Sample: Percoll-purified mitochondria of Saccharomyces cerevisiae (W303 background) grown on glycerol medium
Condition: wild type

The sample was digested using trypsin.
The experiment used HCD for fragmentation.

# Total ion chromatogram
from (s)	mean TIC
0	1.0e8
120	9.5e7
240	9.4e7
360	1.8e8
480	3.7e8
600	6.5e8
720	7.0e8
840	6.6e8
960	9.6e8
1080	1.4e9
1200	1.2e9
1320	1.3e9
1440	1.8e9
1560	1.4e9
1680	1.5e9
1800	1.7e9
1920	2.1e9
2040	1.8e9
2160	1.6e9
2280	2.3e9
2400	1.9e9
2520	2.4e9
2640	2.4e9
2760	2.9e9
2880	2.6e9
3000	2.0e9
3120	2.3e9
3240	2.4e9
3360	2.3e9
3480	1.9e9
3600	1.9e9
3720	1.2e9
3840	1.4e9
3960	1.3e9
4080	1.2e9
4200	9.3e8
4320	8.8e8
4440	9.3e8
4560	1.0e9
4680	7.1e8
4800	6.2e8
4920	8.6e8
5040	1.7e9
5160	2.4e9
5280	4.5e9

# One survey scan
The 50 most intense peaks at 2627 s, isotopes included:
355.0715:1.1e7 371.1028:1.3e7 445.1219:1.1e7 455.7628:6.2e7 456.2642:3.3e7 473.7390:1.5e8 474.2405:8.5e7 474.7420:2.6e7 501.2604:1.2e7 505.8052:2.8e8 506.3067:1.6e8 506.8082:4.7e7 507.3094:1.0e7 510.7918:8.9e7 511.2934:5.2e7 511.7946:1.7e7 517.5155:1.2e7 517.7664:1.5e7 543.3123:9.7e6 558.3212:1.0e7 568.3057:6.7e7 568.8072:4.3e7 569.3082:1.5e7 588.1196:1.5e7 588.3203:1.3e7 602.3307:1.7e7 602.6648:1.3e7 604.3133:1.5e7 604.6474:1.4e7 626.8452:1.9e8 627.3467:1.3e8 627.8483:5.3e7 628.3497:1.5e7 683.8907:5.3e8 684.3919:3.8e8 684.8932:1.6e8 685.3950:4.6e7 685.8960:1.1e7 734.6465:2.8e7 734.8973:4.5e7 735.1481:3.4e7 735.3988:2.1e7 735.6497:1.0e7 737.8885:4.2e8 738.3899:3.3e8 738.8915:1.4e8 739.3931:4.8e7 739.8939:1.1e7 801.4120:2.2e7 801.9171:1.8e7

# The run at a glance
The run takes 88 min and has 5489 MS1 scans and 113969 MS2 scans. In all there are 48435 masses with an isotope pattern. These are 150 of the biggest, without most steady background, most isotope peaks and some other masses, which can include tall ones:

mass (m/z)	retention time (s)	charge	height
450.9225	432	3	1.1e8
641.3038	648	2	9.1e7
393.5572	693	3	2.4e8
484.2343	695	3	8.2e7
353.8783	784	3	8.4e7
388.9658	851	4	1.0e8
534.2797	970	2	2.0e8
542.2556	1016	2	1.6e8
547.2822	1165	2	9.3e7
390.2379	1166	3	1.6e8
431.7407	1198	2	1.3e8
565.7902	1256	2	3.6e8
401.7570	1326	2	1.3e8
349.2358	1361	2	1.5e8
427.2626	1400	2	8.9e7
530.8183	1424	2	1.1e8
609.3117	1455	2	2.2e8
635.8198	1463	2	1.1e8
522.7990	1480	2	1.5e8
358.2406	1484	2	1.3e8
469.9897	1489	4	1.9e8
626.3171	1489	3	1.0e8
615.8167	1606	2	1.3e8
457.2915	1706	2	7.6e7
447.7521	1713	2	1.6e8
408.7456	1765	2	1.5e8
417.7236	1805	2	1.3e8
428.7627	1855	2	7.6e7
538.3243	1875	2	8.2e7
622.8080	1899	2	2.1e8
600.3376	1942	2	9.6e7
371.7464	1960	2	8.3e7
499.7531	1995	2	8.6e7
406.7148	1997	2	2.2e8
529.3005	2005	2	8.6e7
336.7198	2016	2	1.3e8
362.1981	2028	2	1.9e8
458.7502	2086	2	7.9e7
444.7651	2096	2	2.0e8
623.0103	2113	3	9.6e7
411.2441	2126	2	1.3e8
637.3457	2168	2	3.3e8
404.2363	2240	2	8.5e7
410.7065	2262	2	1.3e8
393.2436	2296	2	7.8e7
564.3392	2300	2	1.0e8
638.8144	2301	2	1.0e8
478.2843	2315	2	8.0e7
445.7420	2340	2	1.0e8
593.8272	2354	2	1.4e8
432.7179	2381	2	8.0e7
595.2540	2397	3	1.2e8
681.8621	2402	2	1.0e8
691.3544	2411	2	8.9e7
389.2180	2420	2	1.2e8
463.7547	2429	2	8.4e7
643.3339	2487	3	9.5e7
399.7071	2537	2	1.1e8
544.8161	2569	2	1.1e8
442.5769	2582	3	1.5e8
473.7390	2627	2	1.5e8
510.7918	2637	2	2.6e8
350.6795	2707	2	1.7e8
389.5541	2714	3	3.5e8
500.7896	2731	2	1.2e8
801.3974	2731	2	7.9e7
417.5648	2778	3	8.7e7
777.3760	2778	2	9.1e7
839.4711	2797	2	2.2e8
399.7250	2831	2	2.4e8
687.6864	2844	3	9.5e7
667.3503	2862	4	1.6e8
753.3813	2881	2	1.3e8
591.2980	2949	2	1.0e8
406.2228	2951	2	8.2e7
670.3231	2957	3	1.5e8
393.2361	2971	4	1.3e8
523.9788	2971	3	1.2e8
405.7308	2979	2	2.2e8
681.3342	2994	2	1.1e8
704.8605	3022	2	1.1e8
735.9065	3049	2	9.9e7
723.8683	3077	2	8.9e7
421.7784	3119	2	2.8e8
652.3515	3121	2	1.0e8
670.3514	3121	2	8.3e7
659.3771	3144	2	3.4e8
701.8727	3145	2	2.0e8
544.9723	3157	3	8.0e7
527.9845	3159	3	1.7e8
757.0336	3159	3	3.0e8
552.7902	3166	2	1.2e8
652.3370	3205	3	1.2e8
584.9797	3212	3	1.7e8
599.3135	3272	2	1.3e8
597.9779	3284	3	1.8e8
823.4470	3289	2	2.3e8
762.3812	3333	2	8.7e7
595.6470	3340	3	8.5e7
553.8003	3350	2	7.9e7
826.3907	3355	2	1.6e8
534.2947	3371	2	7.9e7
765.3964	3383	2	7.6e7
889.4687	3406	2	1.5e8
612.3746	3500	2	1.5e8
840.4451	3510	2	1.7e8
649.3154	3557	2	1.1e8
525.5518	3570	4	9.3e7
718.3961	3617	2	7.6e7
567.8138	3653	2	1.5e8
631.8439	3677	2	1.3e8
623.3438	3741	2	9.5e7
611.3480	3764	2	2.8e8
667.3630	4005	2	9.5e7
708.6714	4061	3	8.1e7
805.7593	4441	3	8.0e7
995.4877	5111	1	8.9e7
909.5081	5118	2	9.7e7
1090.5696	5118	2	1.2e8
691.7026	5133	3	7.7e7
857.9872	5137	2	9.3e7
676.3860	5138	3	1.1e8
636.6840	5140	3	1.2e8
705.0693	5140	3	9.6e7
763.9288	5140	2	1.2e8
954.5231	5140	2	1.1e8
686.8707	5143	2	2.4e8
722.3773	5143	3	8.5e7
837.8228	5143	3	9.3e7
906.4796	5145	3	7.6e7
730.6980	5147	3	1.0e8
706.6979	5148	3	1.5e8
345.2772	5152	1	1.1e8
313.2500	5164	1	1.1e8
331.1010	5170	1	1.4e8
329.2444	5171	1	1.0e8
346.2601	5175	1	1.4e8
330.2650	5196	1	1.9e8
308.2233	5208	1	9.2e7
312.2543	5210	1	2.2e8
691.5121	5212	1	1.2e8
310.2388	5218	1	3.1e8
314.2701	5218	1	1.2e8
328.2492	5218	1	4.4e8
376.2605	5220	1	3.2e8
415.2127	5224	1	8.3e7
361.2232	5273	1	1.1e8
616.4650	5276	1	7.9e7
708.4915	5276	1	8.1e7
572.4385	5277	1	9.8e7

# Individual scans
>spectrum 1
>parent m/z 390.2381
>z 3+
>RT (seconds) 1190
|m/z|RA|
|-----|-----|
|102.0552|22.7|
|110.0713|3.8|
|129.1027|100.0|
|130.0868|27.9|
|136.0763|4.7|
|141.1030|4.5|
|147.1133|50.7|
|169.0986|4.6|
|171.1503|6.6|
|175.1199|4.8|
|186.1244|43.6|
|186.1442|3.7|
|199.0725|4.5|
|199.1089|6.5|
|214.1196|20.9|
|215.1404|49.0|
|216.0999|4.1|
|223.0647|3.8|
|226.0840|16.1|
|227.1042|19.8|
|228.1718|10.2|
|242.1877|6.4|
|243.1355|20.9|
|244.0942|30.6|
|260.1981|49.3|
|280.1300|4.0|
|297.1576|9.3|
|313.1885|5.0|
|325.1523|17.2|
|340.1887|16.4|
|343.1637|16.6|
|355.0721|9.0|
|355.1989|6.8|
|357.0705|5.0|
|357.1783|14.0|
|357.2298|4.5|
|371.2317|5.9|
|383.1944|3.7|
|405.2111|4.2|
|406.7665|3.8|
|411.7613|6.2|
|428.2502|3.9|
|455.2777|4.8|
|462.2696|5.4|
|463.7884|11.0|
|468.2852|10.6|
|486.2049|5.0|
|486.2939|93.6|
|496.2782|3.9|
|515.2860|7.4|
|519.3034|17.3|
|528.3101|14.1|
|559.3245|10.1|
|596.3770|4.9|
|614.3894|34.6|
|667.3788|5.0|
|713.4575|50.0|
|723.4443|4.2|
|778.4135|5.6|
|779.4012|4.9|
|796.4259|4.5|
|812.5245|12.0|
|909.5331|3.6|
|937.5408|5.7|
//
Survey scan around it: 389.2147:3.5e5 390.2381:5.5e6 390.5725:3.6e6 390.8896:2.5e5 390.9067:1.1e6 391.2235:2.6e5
Candidates, best first:
  LENVVKPEIK: 0.99
From: ATP synthase subunit 5, mitochondrial (ATP5, P09457)
Fragment ions: 102.0552: immonium E; 129.1027: y1-H2O; 130.0868: y1-NH3; 147.1133: y1; 186.1244: internal-NV-CO; 199.1089: internal-PE-CO; 214.1196: internal-NV; 215.1404: a2; 216.0999: internal-EN-CO; 226.0840: internal-EN-H2O; 227.1042: internal-PE; 228.1718: internal-VK; 242.1877: y2-H2O; 243.1355: b2; 244.0942: internal-EN; 260.1981: y2; 313.1885: internal-NVV; 325.1523: internal-ENV-H2O; 340.1887: internal-PEI; 343.1637: internal-ENV; 355.1989: internal-KPE; 357.1783: b3; 357.2298: y6(2+); 371.2317: y3-H2O; 406.7665: y7(2+); 455.2777: y8-NH3(2+); 463.7884: y8(2+); 468.2852: y4-H2O; 486.2939: y4; 519.3034: y9-H2O(2+); 528.3101: y9(2+); 596.3770: y5-H2O; 614.3894: y5; 713.4575: y6; 812.5245: y7

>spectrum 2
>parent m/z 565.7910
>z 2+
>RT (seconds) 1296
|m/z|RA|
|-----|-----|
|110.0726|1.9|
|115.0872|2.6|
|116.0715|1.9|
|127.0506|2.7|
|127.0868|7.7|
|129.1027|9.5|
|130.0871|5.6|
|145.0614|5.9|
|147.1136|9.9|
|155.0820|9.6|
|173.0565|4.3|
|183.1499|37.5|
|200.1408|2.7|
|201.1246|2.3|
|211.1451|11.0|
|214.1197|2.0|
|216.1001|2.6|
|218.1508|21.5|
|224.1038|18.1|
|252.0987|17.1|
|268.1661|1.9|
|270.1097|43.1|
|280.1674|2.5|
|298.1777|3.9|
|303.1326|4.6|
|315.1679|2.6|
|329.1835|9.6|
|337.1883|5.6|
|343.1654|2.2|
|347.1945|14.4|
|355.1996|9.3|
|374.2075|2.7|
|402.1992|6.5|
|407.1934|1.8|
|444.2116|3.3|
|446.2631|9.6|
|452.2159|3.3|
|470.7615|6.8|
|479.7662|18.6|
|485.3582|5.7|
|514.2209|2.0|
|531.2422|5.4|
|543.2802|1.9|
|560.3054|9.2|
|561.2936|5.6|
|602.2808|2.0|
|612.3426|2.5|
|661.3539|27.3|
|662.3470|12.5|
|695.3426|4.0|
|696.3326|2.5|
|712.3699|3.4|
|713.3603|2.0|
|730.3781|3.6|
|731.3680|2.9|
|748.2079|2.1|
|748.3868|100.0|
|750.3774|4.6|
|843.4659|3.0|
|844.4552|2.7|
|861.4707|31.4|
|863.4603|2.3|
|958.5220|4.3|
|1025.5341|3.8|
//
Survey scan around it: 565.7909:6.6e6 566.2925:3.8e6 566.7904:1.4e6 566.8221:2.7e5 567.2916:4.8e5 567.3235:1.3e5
Candidates, best first:
  DGPLSTNVEAK: 0.99
From: Non-selective voltage-gated ion channel 1 (POR1, P04840)
Fragment ions: 127.0868: internal-GP-CO; 129.1027: y1-H2O; 130.0871: y1-NH3; 145.0614: a2; 147.1136: y1; 155.0820: internal-GP; 173.0565: b2; 183.1499: internal-PL-CO; 200.1408: y2-H2O; 201.1246: y2-NH3; 211.1451: internal-PL; 214.1197: internal-NV; 216.1001: internal-TN; 218.1508: y2; 252.0987: b3-H2O; 268.1661: internal-GPL; 270.1097: b3; 280.1674: internal-PLS-H2O; 298.1777: internal-PLS; 303.1326: internal-STN; 315.1679: internal-TNV; 329.1835: y3-H2O; 343.1654: internal-NVE; 347.1945: y3; 355.1996: internal-GPLS; 402.1992: internal-STNV; 444.2116: internal-TNVE; 446.2631: y4; 452.2159: b5-H2O; 470.7615: y9-H2O(2+); 479.7662: y9(2+); 543.2802: y5-NH3; 560.3054: y5; 661.3539: y6; 730.3781: y7-H2O; 748.3868: y7; 843.4659: y8-H2O; 861.4707: y8; 958.5220: y9

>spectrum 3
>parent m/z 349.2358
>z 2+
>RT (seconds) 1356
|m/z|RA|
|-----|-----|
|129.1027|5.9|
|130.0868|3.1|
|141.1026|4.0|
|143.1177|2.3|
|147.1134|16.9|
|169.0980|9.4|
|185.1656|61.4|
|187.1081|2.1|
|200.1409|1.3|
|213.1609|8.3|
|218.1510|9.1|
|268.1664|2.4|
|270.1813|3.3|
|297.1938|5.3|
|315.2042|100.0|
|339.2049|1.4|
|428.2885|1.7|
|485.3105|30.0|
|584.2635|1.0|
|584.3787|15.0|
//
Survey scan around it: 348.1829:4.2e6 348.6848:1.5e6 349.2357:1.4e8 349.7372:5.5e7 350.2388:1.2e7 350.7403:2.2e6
Candidates, best first:
  LVGIPAK: 0.99
From: Import motor subunit, mitochondrial (SSC1, P0CS90)
Fragment ions: 129.1027: y1-H2O; 130.0868: y1-NH3; 141.1026: internal-PA-CO; 147.1134: y1; 169.0980: internal-PA; 185.1656: a2; 200.1409: y2-H2O; 213.1609: b2; 218.1510: y2; 268.1664: internal-GIP; 270.1813: b3; 297.1938: y3-H2O; 315.2042: y3; 339.2049: internal-GIPA; 428.2885: y4; 485.3105: y5; 584.3787: y6

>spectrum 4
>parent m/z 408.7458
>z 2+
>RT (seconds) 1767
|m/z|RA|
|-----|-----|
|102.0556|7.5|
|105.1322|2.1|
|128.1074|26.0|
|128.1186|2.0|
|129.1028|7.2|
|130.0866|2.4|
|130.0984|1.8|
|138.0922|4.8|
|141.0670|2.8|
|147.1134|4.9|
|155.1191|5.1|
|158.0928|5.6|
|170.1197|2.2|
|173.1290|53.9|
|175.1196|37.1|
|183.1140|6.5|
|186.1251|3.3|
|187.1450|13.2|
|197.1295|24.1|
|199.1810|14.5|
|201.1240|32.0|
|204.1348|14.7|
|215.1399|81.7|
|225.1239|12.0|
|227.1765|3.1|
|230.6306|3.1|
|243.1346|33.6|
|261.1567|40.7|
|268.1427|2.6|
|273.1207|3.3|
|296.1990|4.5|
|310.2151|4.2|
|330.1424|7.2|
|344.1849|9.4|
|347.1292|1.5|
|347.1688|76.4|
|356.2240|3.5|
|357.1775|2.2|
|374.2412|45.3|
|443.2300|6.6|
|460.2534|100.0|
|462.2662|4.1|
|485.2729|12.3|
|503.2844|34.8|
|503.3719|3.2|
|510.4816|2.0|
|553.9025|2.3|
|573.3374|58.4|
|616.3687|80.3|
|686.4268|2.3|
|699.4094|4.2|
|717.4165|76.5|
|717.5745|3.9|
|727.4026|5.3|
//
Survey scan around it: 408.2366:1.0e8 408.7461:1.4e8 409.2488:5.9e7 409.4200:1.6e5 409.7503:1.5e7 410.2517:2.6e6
Candidates, best first:
  VTLELGGK: 0.99
From: Potassium-activated aldehyde dehydrogenase, mitochondrial (ALD4, P46367) (or a close relative)
Fragment ions: 102.0556: immonium E; 129.1028: y1-H2O; 130.0866: y1-NH3; 147.1134: y1; 173.1290: a2; 183.1140: b2-H2O; 186.1251: y2-H2O; 187.1450: internal-TL-CO; 197.1295: internal-TL-H2O; 201.1240: b2; 204.1348: y2; 215.1399: internal-TL; 225.1239: internal-LE-H2O; 243.1346: internal-LE; 261.1567: y3; 296.1990: b3-H2O; 344.1849: internal-TLE; 357.1775: internal-ELGG; 374.2412: y4; 485.2729: y5-H2O; 503.2844: y5; 616.3687: y6; 699.4094: y7-H2O; 717.4165: y7

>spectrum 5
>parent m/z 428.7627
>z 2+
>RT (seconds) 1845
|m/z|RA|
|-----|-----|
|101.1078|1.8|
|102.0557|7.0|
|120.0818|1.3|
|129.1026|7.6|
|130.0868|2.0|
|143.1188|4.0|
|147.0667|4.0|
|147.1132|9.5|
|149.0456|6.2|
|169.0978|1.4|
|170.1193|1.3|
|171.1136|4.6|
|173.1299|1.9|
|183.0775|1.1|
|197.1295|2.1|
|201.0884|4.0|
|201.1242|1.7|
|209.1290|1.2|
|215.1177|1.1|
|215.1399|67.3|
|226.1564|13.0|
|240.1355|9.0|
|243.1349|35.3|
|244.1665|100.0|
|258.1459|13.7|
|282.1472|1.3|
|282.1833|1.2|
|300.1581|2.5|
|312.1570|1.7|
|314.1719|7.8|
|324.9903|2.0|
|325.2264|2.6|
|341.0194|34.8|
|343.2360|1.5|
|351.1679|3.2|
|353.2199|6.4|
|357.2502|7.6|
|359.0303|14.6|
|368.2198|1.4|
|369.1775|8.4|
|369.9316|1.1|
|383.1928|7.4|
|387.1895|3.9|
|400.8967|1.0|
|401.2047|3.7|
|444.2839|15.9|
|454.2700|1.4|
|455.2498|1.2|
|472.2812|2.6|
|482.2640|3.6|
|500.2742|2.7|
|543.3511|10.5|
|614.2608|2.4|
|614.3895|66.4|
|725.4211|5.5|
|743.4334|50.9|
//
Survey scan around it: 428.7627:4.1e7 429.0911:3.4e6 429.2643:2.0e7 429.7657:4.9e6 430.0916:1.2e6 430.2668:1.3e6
Candidates, best first:
  IEAVSLPK: 0.99
From: Cytochrome c oxidase subunit 2 (COX2, P00410)
Fragment ions: 101.1078: immonium K; 102.0557: immonium E; 129.1026: y1-H2O; 130.0868: y1-NH3; 143.1188: internal-AV-CO; 147.1132: y1; 171.1136: internal-AV; 173.1299: internal-SL-CO; 183.0775: internal-EA-H2O; 201.0884: internal-EA; 201.1242: internal-SL; 215.1399: a2; 226.1564: y2-H2O; 240.1355: internal-AVS-H2O; 243.1349: b2; 244.1665: y2; 258.1459: internal-AVS; 282.1472: internal-EAV-H2O; 300.1581: internal-EAV; 314.1719: b3; 357.2502: y3; 387.1895: internal-EAVS; 444.2839: y4; 472.2812: a5; 482.2640: b5-H2O; 500.2742: b5; 543.3511: y5; 614.3895: y6; 725.4211: y7-H2O; 743.4334: y7

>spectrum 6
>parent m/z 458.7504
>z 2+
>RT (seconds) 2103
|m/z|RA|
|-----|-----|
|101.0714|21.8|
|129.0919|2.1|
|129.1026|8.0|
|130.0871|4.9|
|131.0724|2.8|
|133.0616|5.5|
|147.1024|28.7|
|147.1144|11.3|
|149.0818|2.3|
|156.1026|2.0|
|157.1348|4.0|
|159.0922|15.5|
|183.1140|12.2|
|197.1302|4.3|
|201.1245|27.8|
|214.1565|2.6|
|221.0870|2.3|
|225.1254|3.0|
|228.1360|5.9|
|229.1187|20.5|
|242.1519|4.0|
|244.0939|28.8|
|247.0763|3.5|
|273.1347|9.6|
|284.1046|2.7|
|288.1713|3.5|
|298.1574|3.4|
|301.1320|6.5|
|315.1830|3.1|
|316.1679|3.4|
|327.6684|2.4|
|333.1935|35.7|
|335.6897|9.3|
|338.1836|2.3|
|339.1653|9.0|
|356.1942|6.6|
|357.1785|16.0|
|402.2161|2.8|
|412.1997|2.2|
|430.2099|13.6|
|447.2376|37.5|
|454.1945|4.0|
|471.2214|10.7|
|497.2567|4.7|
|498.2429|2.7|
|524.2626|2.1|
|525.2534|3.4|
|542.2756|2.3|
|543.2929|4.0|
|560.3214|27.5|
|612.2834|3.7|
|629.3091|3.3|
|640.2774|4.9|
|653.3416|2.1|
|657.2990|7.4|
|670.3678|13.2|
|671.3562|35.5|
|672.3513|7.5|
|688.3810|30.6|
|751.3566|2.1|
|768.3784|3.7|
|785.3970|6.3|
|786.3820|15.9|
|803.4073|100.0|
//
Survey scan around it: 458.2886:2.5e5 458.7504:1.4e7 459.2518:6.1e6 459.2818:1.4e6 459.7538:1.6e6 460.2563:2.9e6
Candidates, best first:
  IDQLNWK: 0.99
From: External NADH-ubiquinone oxidoreductase 1, mitochondrial (NDE1, P40215)
Fragment ions: 101.0714: immonium Q; 129.1026: y1-H2O; 130.0871: y1-NH3; 147.1144: y1; 159.0922: immonium W; 201.1245: a2; 214.1565: internal-QL-CO; 228.1360: internal-LN; 229.1187: b2; 242.1519: internal-QL; 244.0939: internal-DQ; 273.1347: internal-NW-CO; 301.1320: internal-NW; 315.1830: y2-H2O; 316.1679: y2-NH3; 333.1935: y2; 339.1653: b3-H2O; 356.1942: internal-QLN; 357.1785: b3; 430.2099: y3-NH3; 447.2376: y3; 471.2214: internal-DQLN; 542.2756: internal-QLNW; 543.2929: y4-NH3; 560.3214: y4; 671.3562: y5-NH3; 688.3810: y5; 785.3970: y6-H2O; 786.3820: y6-NH3; 803.4073: y6

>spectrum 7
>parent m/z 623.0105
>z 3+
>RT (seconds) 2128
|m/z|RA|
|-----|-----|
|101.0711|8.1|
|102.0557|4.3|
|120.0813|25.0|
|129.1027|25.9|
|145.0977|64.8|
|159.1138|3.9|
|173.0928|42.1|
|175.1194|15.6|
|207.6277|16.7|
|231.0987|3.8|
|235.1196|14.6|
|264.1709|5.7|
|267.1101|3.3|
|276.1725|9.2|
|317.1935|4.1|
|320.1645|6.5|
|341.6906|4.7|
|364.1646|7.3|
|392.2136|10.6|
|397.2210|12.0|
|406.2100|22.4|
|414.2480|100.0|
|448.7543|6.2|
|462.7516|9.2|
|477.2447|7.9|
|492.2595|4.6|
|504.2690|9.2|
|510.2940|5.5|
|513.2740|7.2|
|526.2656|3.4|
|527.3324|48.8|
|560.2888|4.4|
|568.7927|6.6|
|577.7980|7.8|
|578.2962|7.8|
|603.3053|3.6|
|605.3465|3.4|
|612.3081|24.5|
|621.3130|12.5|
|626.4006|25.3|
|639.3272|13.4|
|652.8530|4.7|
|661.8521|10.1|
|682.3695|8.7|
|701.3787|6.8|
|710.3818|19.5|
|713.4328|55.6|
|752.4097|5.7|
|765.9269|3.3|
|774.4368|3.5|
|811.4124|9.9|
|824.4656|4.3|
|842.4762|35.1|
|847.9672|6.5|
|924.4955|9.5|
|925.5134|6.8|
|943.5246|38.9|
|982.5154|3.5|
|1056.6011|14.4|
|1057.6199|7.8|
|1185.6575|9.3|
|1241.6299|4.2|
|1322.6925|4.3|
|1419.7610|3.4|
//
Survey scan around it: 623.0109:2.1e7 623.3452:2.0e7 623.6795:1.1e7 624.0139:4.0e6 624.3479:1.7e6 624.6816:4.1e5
Candidates, best first:
  TAFKPHELTESVLPAAR: 0.99
From: Cytochrome b-c1 complex subunit 2, mitochondrial (QCR2, P07257)
Fragment ions: 102.0557: immonium E; 120.0813: immonium F; 145.0977: a2; 173.0928: b2; 175.1194: y1; 207.6277: y4(2+); 231.0987: internal-TE; 235.1196: internal-PH; 264.1709: y5(2+); 267.1101: internal-HE; 276.1725: internal-FK; 317.1935: y3; 320.1645: b3; 341.6906: b6(2+); 364.1646: internal-PHE; 397.2210: y4-NH3; 406.2100: b7(2+); 414.2480: y4; 462.7516: b8(2+); 477.2447: internal-PHEL; 492.2595: internal-KPHE; 504.2690: b9-H2O(2+); 513.2740: b9(2+); 527.3324: y5; 568.7927: b10-H2O(2+); 577.7980: b10(2+); 578.2962: internal-PHELT; 612.3081: b11-H2O(2+); 621.3130: b11(2+); 626.4006: y6; 652.8530: y12-H2O(2+); 661.8521: y12(2+); 682.3695: b6; 701.3787: y13-H2O(2+); 710.3818: y13(2+); 713.4328: y7; 765.9269: y14-NH3(2+); 774.4368: y14(2+); 811.4124: b7; 824.4656: y8-H2O; 842.4762: y8; 847.9672: y15(2+); 924.4955: b8; 925.5134: y9-H2O; 943.5246: y9; 1056.6011: y10; 1185.6575: y11; 1241.6299: b11; 1419.7610: y13

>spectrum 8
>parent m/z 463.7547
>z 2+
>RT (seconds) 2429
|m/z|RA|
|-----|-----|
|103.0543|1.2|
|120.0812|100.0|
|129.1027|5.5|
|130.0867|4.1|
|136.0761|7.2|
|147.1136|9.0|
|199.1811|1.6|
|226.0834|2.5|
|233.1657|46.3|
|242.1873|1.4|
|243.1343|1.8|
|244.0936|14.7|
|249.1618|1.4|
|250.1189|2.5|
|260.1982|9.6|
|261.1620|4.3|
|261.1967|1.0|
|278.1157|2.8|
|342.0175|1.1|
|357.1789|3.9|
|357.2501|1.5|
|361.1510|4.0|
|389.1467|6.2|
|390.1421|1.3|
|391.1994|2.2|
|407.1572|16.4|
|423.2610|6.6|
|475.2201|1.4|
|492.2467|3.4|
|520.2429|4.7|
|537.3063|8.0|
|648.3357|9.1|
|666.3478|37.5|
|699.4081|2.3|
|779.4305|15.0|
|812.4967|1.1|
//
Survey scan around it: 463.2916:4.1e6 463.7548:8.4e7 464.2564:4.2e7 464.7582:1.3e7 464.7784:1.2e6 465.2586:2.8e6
Candidates, best first:
  FIENYLK: 0.99
From: ATP synthase subunit K, mitochondrial (ATP19, P81451)
Fragment ions: 120.0812: immonium F; 129.1027: y1-H2O; 130.0867: y1-NH3; 136.0761: immonium Y; 147.1136: y1; 226.0834: internal-EN-H2O; 233.1657: a2; 242.1873: y2-H2O; 243.1343: internal-IE; 244.0936: internal-EN; 250.1189: internal-NY-CO; 260.1982: y2; 261.1620: b2; 278.1157: internal-NY; 357.1789: internal-IEN; 389.1467: internal-ENY-H2O; 391.1994: internal-NYL; 407.1572: internal-ENY; 423.2610: y3; 520.2429: internal-IENY; 537.3063: y4; 648.3357: y5-H2O; 666.3478: y5; 779.4305: y6

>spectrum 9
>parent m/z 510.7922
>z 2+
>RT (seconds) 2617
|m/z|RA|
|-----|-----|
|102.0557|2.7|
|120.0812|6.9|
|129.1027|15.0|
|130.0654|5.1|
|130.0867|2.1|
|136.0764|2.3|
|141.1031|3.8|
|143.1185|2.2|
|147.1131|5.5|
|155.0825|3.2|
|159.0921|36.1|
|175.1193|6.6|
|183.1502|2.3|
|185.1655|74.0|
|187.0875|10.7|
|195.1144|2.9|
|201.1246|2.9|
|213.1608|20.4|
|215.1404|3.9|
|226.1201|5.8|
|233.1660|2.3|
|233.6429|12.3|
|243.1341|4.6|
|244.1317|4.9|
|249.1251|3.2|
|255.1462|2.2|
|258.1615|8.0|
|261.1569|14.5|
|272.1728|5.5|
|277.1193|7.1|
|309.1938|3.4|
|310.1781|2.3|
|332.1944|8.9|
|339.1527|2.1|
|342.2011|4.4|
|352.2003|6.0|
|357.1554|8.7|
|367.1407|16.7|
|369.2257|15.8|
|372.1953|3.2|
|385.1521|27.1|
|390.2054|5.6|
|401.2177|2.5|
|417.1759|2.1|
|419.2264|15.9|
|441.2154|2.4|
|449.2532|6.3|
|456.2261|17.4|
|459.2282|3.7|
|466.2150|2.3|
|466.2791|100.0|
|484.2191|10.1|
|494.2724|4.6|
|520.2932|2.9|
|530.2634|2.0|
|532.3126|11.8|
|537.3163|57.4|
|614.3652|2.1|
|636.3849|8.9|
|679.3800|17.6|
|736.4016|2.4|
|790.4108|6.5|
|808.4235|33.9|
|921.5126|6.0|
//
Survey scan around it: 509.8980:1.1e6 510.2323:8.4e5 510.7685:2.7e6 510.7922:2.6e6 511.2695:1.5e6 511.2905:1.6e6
Candidates, best first:
  VIEFLSANK: 0.99
From: Heat shock protein 60, mitochondrial (HSP60, P19882)
Fragment ions: 102.0557: immonium E; 120.0812: immonium F; 129.1027: y1-H2O; 130.0867: y1-NH3; 147.1131: y1; 185.1655: a2; 213.1608: b2; 244.1317: y2-NH3; 261.1569: y2; 332.1944: y3; 342.2011: b3; 372.1953: internal-IEF-H2O; 390.2054: internal-IEF; 401.2177: y4-H2O; 419.2264: y4; 532.3126: y5; 679.3800: y6; 790.4108: y7-H2O; 808.4235: y7; 921.5126: y8

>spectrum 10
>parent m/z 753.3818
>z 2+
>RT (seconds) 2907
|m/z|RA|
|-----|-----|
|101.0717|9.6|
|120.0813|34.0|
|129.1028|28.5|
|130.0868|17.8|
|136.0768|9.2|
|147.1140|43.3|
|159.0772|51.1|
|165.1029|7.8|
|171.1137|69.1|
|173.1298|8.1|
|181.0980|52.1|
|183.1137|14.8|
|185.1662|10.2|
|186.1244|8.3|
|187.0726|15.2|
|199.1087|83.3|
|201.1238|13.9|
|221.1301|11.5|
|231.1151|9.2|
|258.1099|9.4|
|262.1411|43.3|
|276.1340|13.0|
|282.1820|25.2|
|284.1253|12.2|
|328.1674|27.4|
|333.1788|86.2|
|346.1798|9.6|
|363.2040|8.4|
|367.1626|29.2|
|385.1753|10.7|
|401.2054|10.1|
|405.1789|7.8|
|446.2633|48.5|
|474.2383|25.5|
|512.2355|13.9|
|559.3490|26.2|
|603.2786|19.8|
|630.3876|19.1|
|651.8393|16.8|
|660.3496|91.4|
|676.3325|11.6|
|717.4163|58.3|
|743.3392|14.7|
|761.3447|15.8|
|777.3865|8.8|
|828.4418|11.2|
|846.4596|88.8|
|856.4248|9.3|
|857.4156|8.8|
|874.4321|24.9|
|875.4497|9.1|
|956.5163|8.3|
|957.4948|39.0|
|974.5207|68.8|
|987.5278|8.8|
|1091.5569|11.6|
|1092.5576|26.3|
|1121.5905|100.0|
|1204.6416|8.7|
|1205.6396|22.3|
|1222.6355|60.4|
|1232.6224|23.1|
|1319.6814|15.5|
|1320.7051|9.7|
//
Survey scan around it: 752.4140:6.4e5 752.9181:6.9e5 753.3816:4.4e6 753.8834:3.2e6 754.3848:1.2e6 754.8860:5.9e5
Candidates, best first:
  DAPTFQESALIADK: 0.99
From: ATP synthase subunit gamma, mitochondrial (ATP3, P38077)
Fragment ions: 101.0717: immonium Q; 120.0813: immonium F; 129.1028: y1-H2O; 130.0868: y1-NH3; 147.1140: y1; 159.0772: a2; 171.1137: internal-PT-CO; 181.0980: internal-PT-H2O; 187.0726: b2; 199.1087: internal-PT; 258.1099: internal-QE; 262.1411: y2; 276.1340: internal-FQ; 284.1253: b3; 328.1674: internal-PTF-H2O; 333.1788: y3; 346.1798: internal-PTF; 367.1626: b4-H2O; 385.1753: b4; 401.2054: internal-ESAL; 405.1789: internal-FQE; 446.2633: y4; 474.2383: internal-PTFQ; 559.3490: y5; 603.2786: internal-PTFQE; 630.3876: y6; 651.8393: y12-NH3(2+); 660.3496: y12(2+); 717.4163: y7; 846.4596: y8; 956.5163: y9-H2O; 957.4948: y9-NH3; 974.5207: y9; 1121.5905: y10; 1222.6355: y11; 1319.6814: y12

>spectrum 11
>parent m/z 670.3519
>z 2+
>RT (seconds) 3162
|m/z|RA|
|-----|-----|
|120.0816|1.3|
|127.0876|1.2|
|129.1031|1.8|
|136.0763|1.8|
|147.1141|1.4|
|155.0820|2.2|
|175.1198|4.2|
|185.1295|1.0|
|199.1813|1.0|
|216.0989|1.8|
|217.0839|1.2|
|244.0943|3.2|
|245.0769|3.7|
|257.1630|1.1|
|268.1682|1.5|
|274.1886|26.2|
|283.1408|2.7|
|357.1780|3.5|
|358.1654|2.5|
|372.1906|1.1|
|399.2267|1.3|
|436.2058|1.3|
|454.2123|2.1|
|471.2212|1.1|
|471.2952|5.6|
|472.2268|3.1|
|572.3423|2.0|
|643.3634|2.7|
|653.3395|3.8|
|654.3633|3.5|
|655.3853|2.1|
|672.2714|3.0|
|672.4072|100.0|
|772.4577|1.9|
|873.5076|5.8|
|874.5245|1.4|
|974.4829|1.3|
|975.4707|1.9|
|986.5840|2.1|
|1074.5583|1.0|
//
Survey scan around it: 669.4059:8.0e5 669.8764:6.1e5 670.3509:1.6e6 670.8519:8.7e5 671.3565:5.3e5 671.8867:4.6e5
Candidates, best first:
  TVTELVM(ox)NAFAK: 0.90
From: Coenzyme Q-binding protein COQ10, mitochondrial (COQ10, Q08058)
Fragment ions: 120.0816: immonium F; 129.1031: y1-H2O; 147.1141: y1; 643.3634: b6; 975.4707: b9

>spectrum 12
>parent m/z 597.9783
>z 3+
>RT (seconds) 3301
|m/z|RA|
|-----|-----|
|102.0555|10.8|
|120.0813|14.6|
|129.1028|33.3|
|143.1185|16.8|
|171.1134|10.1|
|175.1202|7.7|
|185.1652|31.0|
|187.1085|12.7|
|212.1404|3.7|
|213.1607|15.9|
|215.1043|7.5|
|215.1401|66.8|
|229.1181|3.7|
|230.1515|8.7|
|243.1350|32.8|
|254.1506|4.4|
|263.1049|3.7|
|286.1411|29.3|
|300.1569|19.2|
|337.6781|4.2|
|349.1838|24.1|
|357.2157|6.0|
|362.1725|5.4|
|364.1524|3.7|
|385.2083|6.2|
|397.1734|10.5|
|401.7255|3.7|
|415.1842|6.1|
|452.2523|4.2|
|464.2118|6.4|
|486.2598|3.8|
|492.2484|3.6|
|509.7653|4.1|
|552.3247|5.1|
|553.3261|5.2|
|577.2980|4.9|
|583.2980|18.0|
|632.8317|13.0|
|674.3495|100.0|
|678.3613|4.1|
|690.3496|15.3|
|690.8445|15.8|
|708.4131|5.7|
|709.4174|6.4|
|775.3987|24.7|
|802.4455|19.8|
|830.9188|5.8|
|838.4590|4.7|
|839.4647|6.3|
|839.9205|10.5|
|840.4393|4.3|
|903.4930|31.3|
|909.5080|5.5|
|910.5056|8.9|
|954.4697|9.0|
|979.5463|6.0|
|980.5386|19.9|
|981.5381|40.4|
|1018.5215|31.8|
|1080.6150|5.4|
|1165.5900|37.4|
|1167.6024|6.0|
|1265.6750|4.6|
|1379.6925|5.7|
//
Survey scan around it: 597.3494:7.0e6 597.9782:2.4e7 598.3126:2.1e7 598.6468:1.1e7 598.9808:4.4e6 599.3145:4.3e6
Candidates, best first:
  LEGIDVFDTKPLDSSR: 0.99
From: Cytochrome c oxidase subunit 4, mitochondrial (COX4, P04037)
Fragment ions: 102.0555: immonium E; 120.0813: immonium F; 143.1185: internal-GI-CO; 171.1134: internal-GI; 175.1202: y1; 187.1085: internal-DV-CO; 212.1404: internal-TK-H2O; 215.1043: internal-DV; 215.1401: a2; 229.1181: internal-ID; 230.1515: internal-TK; 243.1350: b2; 263.1049: internal-FD; 286.1411: internal-GID; 300.1569: b3; 337.6781: y6(2+); 349.1838: y3; 362.1725: internal-DVF; 364.1524: internal-FDT; 385.2083: internal-GIDV; 401.7255: y7(2+); 415.1842: internal-EGID; 452.2523: y8(2+); 464.2118: y4; 492.2484: internal-FDTK; 509.7653: y9(2+); 577.2980: y5; 583.2980: y10(2+); 632.8317: y11(2+); 674.3495: y6; 690.3496: y12(2+); 775.3987: y14(2+); 802.4455: y7; 830.9188: y15-H2O(2+); 839.9205: y15(2+); 903.4930: y8; 1018.5215: y9; 1165.5900: y10; 1379.6925: y12

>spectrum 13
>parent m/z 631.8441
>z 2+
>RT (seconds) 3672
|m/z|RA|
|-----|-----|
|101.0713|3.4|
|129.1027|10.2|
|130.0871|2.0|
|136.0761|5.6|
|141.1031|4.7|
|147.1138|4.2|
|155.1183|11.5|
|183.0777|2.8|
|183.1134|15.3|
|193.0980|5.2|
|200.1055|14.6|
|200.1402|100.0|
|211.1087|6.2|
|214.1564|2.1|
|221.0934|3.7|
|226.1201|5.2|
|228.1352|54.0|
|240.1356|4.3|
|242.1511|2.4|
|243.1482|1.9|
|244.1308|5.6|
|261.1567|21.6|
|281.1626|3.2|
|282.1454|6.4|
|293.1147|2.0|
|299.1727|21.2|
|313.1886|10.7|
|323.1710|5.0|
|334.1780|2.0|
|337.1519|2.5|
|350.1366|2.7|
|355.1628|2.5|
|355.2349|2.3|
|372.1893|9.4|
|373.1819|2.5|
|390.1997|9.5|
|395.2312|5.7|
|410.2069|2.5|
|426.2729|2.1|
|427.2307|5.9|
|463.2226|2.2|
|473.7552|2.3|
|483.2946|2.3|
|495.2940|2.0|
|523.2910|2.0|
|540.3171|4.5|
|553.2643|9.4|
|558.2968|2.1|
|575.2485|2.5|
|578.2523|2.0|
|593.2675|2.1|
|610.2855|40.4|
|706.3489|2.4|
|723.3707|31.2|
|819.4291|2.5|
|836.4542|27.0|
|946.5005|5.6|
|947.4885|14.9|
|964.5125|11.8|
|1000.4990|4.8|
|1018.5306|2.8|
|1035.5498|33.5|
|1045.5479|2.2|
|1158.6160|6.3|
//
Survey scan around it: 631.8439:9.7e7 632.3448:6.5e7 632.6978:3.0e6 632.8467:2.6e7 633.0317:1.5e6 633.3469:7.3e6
Candidates, best first:
  NLAQLLGYENK: 0.99
From: Citrate synthase, mitochondrial (CIT1, P00890)
Fragment ions: 101.0713: immonium Q; 129.1027: y1-H2O; 130.0871: y1-NH3; 136.0761: immonium Y; 147.1138: y1; 193.0980: internal-GY-CO; 200.1055: internal-AQ; 200.1402: a2; 211.1087: b2-NH3; 214.1564: internal-QL-CO; 221.0934: internal-GY; 228.1352: b2; 242.1511: internal-QL; 243.1482: y2-H2O; 244.1308: y2-NH3; 261.1567: y2; 281.1626: b3-H2O; 282.1454: b3-NH3; 293.1147: internal-YE; 299.1727: b3; 313.1886: internal-LAQ; 334.1780: internal-LGY; 350.1366: internal-GYE; 355.2349: internal-QLL; 372.1893: y3-H2O; 390.1997: y3; 410.2069: b4-NH3; 426.2729: internal-LAQL; 427.2307: b4; 463.2226: internal-LGYE; 473.7552: y8-H2O(2+); 523.2910: b5-NH3; 540.3171: b5; 553.2643: y4; 610.2855: y5; 706.3489: y6-NH3; 723.3707: y6; 819.4291: y7-NH3; 836.4542: y7; 946.5005: y8-H2O; 947.4885: y8-NH3; 964.5125: y8; 1018.5306: y9-NH3; 1035.5498: y9

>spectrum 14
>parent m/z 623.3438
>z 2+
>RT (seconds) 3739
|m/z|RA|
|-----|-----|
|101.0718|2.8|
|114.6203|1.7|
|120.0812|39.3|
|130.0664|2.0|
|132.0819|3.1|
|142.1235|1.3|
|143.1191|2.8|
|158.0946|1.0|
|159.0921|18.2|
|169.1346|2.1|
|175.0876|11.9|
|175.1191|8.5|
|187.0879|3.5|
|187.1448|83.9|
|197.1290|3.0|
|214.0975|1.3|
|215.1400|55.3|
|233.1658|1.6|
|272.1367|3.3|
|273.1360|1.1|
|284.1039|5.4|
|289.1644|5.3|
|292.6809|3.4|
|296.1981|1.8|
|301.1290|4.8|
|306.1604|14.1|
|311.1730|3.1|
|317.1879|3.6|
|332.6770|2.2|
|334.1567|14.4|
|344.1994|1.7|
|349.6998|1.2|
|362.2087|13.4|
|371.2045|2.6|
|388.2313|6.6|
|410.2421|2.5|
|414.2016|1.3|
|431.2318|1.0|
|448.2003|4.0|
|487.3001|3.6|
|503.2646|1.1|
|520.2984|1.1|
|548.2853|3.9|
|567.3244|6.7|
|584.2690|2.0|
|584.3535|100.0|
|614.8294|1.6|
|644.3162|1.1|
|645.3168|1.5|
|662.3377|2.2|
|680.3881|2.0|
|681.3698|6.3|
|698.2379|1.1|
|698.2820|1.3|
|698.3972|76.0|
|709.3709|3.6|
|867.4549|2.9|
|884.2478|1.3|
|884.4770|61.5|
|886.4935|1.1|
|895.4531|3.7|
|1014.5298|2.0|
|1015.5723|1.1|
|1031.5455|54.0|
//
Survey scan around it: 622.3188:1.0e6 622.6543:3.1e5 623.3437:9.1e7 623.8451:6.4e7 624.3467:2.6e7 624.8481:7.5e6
Candidates, best first:
  TLFWNPVVNR: 0.99
From: Cytochrome c oxidase subunit 13, mitochondrial (COX13, P32799)
Fragment ions: 120.0812: immonium F; 158.0946: y1-NH3; 159.0921: immonium W; 175.1191: y1; 187.1448: a2; 197.1290: b2-H2O; 215.1400: b2; 272.1367: y2-NH3; 273.1360: internal-WN-CO; 289.1644: y2; 292.6809: y5(2+); 296.1981: internal-PVV; 301.1290: internal-WN; 306.1604: internal-FW-CO; 311.1730: internal-NPV; 334.1567: internal-FW; 344.1994: b3-H2O; 349.6998: y6(2+); 362.2087: b3; 371.2045: y3-NH3; 388.2313: y3; 410.2421: internal-NPVV; 448.2003: internal-FWN; 487.3001: y4; 548.2853: b4; 567.3244: y5-NH3; 584.3535: y5; 614.8294: precursor-NH3(2+); 644.3162: b5-H2O; 662.3377: b5; 681.3698: y6-NH3; 698.3972: y6; 867.4549: y7-NH3; 884.4770: y7; 1031.5455: y8

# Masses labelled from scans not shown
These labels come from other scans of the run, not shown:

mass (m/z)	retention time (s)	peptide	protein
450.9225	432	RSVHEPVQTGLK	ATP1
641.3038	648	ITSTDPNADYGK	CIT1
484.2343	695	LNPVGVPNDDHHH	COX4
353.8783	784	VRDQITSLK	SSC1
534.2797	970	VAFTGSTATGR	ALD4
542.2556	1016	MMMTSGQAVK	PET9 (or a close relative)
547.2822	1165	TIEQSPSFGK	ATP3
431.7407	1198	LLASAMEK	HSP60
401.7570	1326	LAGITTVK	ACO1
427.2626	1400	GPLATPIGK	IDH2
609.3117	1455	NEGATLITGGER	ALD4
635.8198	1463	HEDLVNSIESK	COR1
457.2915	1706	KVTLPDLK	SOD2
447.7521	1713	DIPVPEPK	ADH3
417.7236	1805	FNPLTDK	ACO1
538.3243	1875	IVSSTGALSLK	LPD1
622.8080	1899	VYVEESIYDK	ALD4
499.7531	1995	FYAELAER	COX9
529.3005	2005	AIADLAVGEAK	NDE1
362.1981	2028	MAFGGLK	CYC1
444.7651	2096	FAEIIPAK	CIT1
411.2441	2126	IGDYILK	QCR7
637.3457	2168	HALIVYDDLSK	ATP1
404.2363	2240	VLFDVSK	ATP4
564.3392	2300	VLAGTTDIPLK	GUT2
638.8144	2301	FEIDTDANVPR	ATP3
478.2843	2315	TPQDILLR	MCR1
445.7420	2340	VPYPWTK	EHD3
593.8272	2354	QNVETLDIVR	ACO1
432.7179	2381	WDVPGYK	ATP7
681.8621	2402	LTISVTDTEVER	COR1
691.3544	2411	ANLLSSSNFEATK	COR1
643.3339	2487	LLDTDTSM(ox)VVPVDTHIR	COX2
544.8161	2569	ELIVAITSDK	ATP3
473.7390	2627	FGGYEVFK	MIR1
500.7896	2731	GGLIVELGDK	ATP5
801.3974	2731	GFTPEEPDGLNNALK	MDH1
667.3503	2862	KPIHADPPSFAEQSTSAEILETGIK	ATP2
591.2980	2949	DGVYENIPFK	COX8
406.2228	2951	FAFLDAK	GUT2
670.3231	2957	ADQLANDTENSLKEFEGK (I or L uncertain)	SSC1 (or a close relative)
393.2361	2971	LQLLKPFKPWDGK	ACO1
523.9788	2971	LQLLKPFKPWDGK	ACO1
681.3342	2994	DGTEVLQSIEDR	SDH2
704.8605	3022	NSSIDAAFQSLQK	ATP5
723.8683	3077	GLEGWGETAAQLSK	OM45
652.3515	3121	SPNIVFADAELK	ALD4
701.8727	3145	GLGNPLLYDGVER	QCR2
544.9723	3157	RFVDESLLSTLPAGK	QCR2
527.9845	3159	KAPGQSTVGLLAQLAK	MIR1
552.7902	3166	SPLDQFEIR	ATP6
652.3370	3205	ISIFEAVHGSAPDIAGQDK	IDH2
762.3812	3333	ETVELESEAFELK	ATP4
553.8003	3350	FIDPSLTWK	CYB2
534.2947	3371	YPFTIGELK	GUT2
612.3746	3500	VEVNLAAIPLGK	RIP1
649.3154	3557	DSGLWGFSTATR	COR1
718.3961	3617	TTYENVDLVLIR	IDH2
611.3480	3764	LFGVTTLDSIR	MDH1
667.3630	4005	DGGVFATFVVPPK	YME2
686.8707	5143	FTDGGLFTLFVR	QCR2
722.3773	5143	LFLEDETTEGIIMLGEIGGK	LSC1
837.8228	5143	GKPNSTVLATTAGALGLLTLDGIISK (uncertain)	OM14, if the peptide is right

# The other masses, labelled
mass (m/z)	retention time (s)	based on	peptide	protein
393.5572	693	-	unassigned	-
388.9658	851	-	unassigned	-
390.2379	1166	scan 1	LENVVKPEIK	ATP5
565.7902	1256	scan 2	DGPLSTNVEAK	POR1
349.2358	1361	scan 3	LVGIPAK	SSC1
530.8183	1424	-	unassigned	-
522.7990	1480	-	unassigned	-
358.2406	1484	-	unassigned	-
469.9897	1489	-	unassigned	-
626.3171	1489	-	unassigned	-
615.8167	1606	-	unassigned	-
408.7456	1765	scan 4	VTLELGGK	ALD4 (or a close relative)
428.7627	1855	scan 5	IEAVSLPK	COX2
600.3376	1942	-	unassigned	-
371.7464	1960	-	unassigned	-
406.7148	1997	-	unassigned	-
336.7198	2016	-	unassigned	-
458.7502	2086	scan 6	IDQLNWK	NDE1
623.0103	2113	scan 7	TAFKPHELTESVLPAAR	QCR2
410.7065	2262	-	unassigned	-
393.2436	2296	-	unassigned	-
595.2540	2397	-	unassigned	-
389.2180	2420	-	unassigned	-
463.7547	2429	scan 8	FIENYLK	ATP19
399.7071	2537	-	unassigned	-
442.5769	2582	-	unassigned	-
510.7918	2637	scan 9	VIEFLSANK	HSP60
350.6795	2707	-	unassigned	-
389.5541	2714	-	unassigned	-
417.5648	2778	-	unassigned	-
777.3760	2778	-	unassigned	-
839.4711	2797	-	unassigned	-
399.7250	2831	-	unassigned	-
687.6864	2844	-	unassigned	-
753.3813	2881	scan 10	DAPTFQESALIADK	ATP3
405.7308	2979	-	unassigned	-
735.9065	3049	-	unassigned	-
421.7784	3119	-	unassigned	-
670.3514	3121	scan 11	TVTELVM(ox)NAFAK	COQ10
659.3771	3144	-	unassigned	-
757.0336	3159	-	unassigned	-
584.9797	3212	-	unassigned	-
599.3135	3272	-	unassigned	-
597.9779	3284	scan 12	LEGIDVFDTKPLDSSR	COX4
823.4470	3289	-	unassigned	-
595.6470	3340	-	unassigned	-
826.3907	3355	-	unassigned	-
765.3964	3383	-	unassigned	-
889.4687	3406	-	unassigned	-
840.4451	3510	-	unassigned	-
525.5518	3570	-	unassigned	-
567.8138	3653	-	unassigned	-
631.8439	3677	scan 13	NLAQLLGYENK	CIT1
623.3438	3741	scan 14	TLFWNPVVNR	COX13
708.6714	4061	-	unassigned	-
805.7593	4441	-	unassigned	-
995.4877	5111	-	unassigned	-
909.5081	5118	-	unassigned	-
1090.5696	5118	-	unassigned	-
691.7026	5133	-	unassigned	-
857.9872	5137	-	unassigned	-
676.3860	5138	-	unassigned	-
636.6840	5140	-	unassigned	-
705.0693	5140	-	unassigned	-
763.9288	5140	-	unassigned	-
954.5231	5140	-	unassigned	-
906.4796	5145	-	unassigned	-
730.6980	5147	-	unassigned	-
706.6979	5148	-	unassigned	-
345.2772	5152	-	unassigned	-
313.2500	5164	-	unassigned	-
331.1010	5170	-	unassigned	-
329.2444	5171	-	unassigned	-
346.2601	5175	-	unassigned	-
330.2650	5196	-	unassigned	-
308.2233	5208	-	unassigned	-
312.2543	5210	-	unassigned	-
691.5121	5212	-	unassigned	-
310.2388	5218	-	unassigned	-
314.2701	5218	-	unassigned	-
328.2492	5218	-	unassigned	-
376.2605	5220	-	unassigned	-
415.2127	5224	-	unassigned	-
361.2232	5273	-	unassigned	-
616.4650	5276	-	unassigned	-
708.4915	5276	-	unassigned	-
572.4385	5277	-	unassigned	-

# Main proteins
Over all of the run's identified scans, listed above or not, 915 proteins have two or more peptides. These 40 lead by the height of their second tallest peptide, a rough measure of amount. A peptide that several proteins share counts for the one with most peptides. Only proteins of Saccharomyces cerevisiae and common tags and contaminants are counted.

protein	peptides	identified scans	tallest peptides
Non-selective voltage-gated ion channel 1 (POR1, P04840)	50	636	9.4e8 7.2e8 7.0e8
ATP synthase subunit beta, mitochondrial (ATP2, P00830)	67	791	6.2e8 5.3e8 5.3e8
ATP synthase subunit alpha, mitochondrial (ATP1, P07251)	61	557	5.1e8 4.9e8 4.6e8
ADP,ATP carrier protein 2 (PET9, P18239)	27	335	5.5e8 3.8e8 3.5e8
Potassium-activated aldehyde dehydrogenase, mitochondrial (ALD4, P46367)	55	290	4.4e8 3.7e8 3.1e8
Ketol-acid reductoisomerase, mitochondrial (ILV5, P06168)	46	388	3.5e8 3.1e8 2.7e8
Heat shock protein 60, mitochondrial (HSP60, P19882)	47	378	2.9e8 2.8e8 2.6e8
Import motor subunit, mitochondrial (SSC1, P0CS90)	66	535	3.2e8 2.4e8 2.3e8
Aconitate hydratase, mitochondrial (ACO1, P19414)	64	344	2.4e8 2.1e8 1.8e8
Malate dehydrogenase, mitochondrial (MDH1, P17505)	43	228	2.8e8 2.1e8 2.0e8
Citrate synthase, mitochondrial (CIT1, P00890)	39	334	2.2e8 2.0e8 2.0e8
Cytochrome b-c1 complex subunit 2, mitochondrial (QCR2, P07257)	44	257	2.4e8 2.0e8 1.9e8
10 kDa heat shock protein, mitochondrial (HSP10, P38910)	7	44	1.9e8 1.8e8 1.5e8
Mitochondrial phosphate carrier protein (MIR1, P23641)	31	126	2.7e8 1.7e8 1.7e8
Cytochrome c oxidase subunit 4, mitochondrial (COX4, P04037)	18	68	1.8e8 1.7e8 8.2e7
Cytochrome b-c1 complex subunit 1, mitochondrial (COR1, P07256)	51	233	1.6e8 1.6e8 1.4e8
ATP synthase subunit 5, mitochondrial (ATP5, P09457)	18	107	2.3e8 1.6e8 1.2e8
Superoxide dismutase [Mn], mitochondrial (SOD2, P00447)	14	78	1.6e8 1.6e8 1.5e8
Cytochrome b-c1 complex subunit Rieske, mitochondrial (RIP1, P08067)	22	95	1.5e8 1.5e8 5.7e7
Isocitrate dehydrogenase [NAD] subunit 1, mitochondrial (IDH1, P28834)	30	149	1.4e8 1.3e8 1.2e8
Cytochrome b-c1 complex subunit 7, mitochondrial (QCR7, P00128)	14	62	1.3e8 1.3e8 7.7e7
Cytochrome c isoform 1 (CYC1, P00044)	14	90	1.9e8 1.2e8 8.2e7
Isocitrate dehydrogenase [NAD] subunit 2, mitochondrial (IDH2, P28241)	15	77	1.2e8 1.2e8 8.9e7
2-isopropylmalate synthase (LEU4, P06208)	39	165	1.3e8 1.1e8 1.0e8
ATP synthase subunit gamma, mitochondrial (ATP3, P38077)	20	99	1.3e8 1.1e8 1.0e8
Succinate dehydrogenase [ubiquinone] iron-sulfur subunit, mitochondrial (SDH2, P21801)	22	80	1.1e8 1.1e8 6.5e7
ATP synthase subunit f, mitochondrial (ATP17, Q06405)	7	44	1.2e8 1.1e8 4.3e7
Acetyl-CoA hydrolase (ACH1, P32316)	44	276	1.4e8 1.0e8 8.1e7
ATP synthase subunit 4, mitochondrial (ATP4, P05626)	15	61	1.4e8 9.9e7 9.8e7
2-oxoglutarate dehydrogenase, mitochondrial (KGD1, P20967)	67	275	9.8e7 9.7e7 8.1e7
Succinate--CoA ligase [ADP-forming] subunit alpha, mitochondrial (LSC1, P53598)	25	105	1.1e8 9.5e7 8.5e7
Cytochrome c oxidase subunit 2 (COX2, P00410)	8	32	1.0e8 9.5e7 7.6e7
Fumarate hydratase, mitochondrial (FUM1, P08417)	23	115	1.0e8 9.3e7 7.0e7
ATP synthase subunit d, mitochondrial (ATP7, P30902)	17	79	1.4e8 9.0e7 8.0e7
Cytochrome c1, heme protein, mitochondrial (CYT1, P07143)	15	94	1.3e8 8.6e7 5.1e7
Pyruvate dehydrogenase E1 component subunit beta, mitochondrial (PDB1, P32473)	23	69	9.9e7 8.6e7 8.5e7
Alcohol dehydrogenase 3, mitochondrial (ADH3, P07246)	22	87	1.6e8 8.5e7 6.4e7
Glycerol-3-phosphate dehydrogenase, mitochondrial (GUT2, P32191)	49	230	1.0e8 8.2e7 7.9e7
Mitochondrial outer membrane protein OM45 (OM45, P16547)	38	135	8.9e7 8.1e7 6.3e7
Branched-chain-amino-acid aminotransferase, mitochondrial (BAT1, P38891)	34	116	9.1e7 8.1e7 6.9e7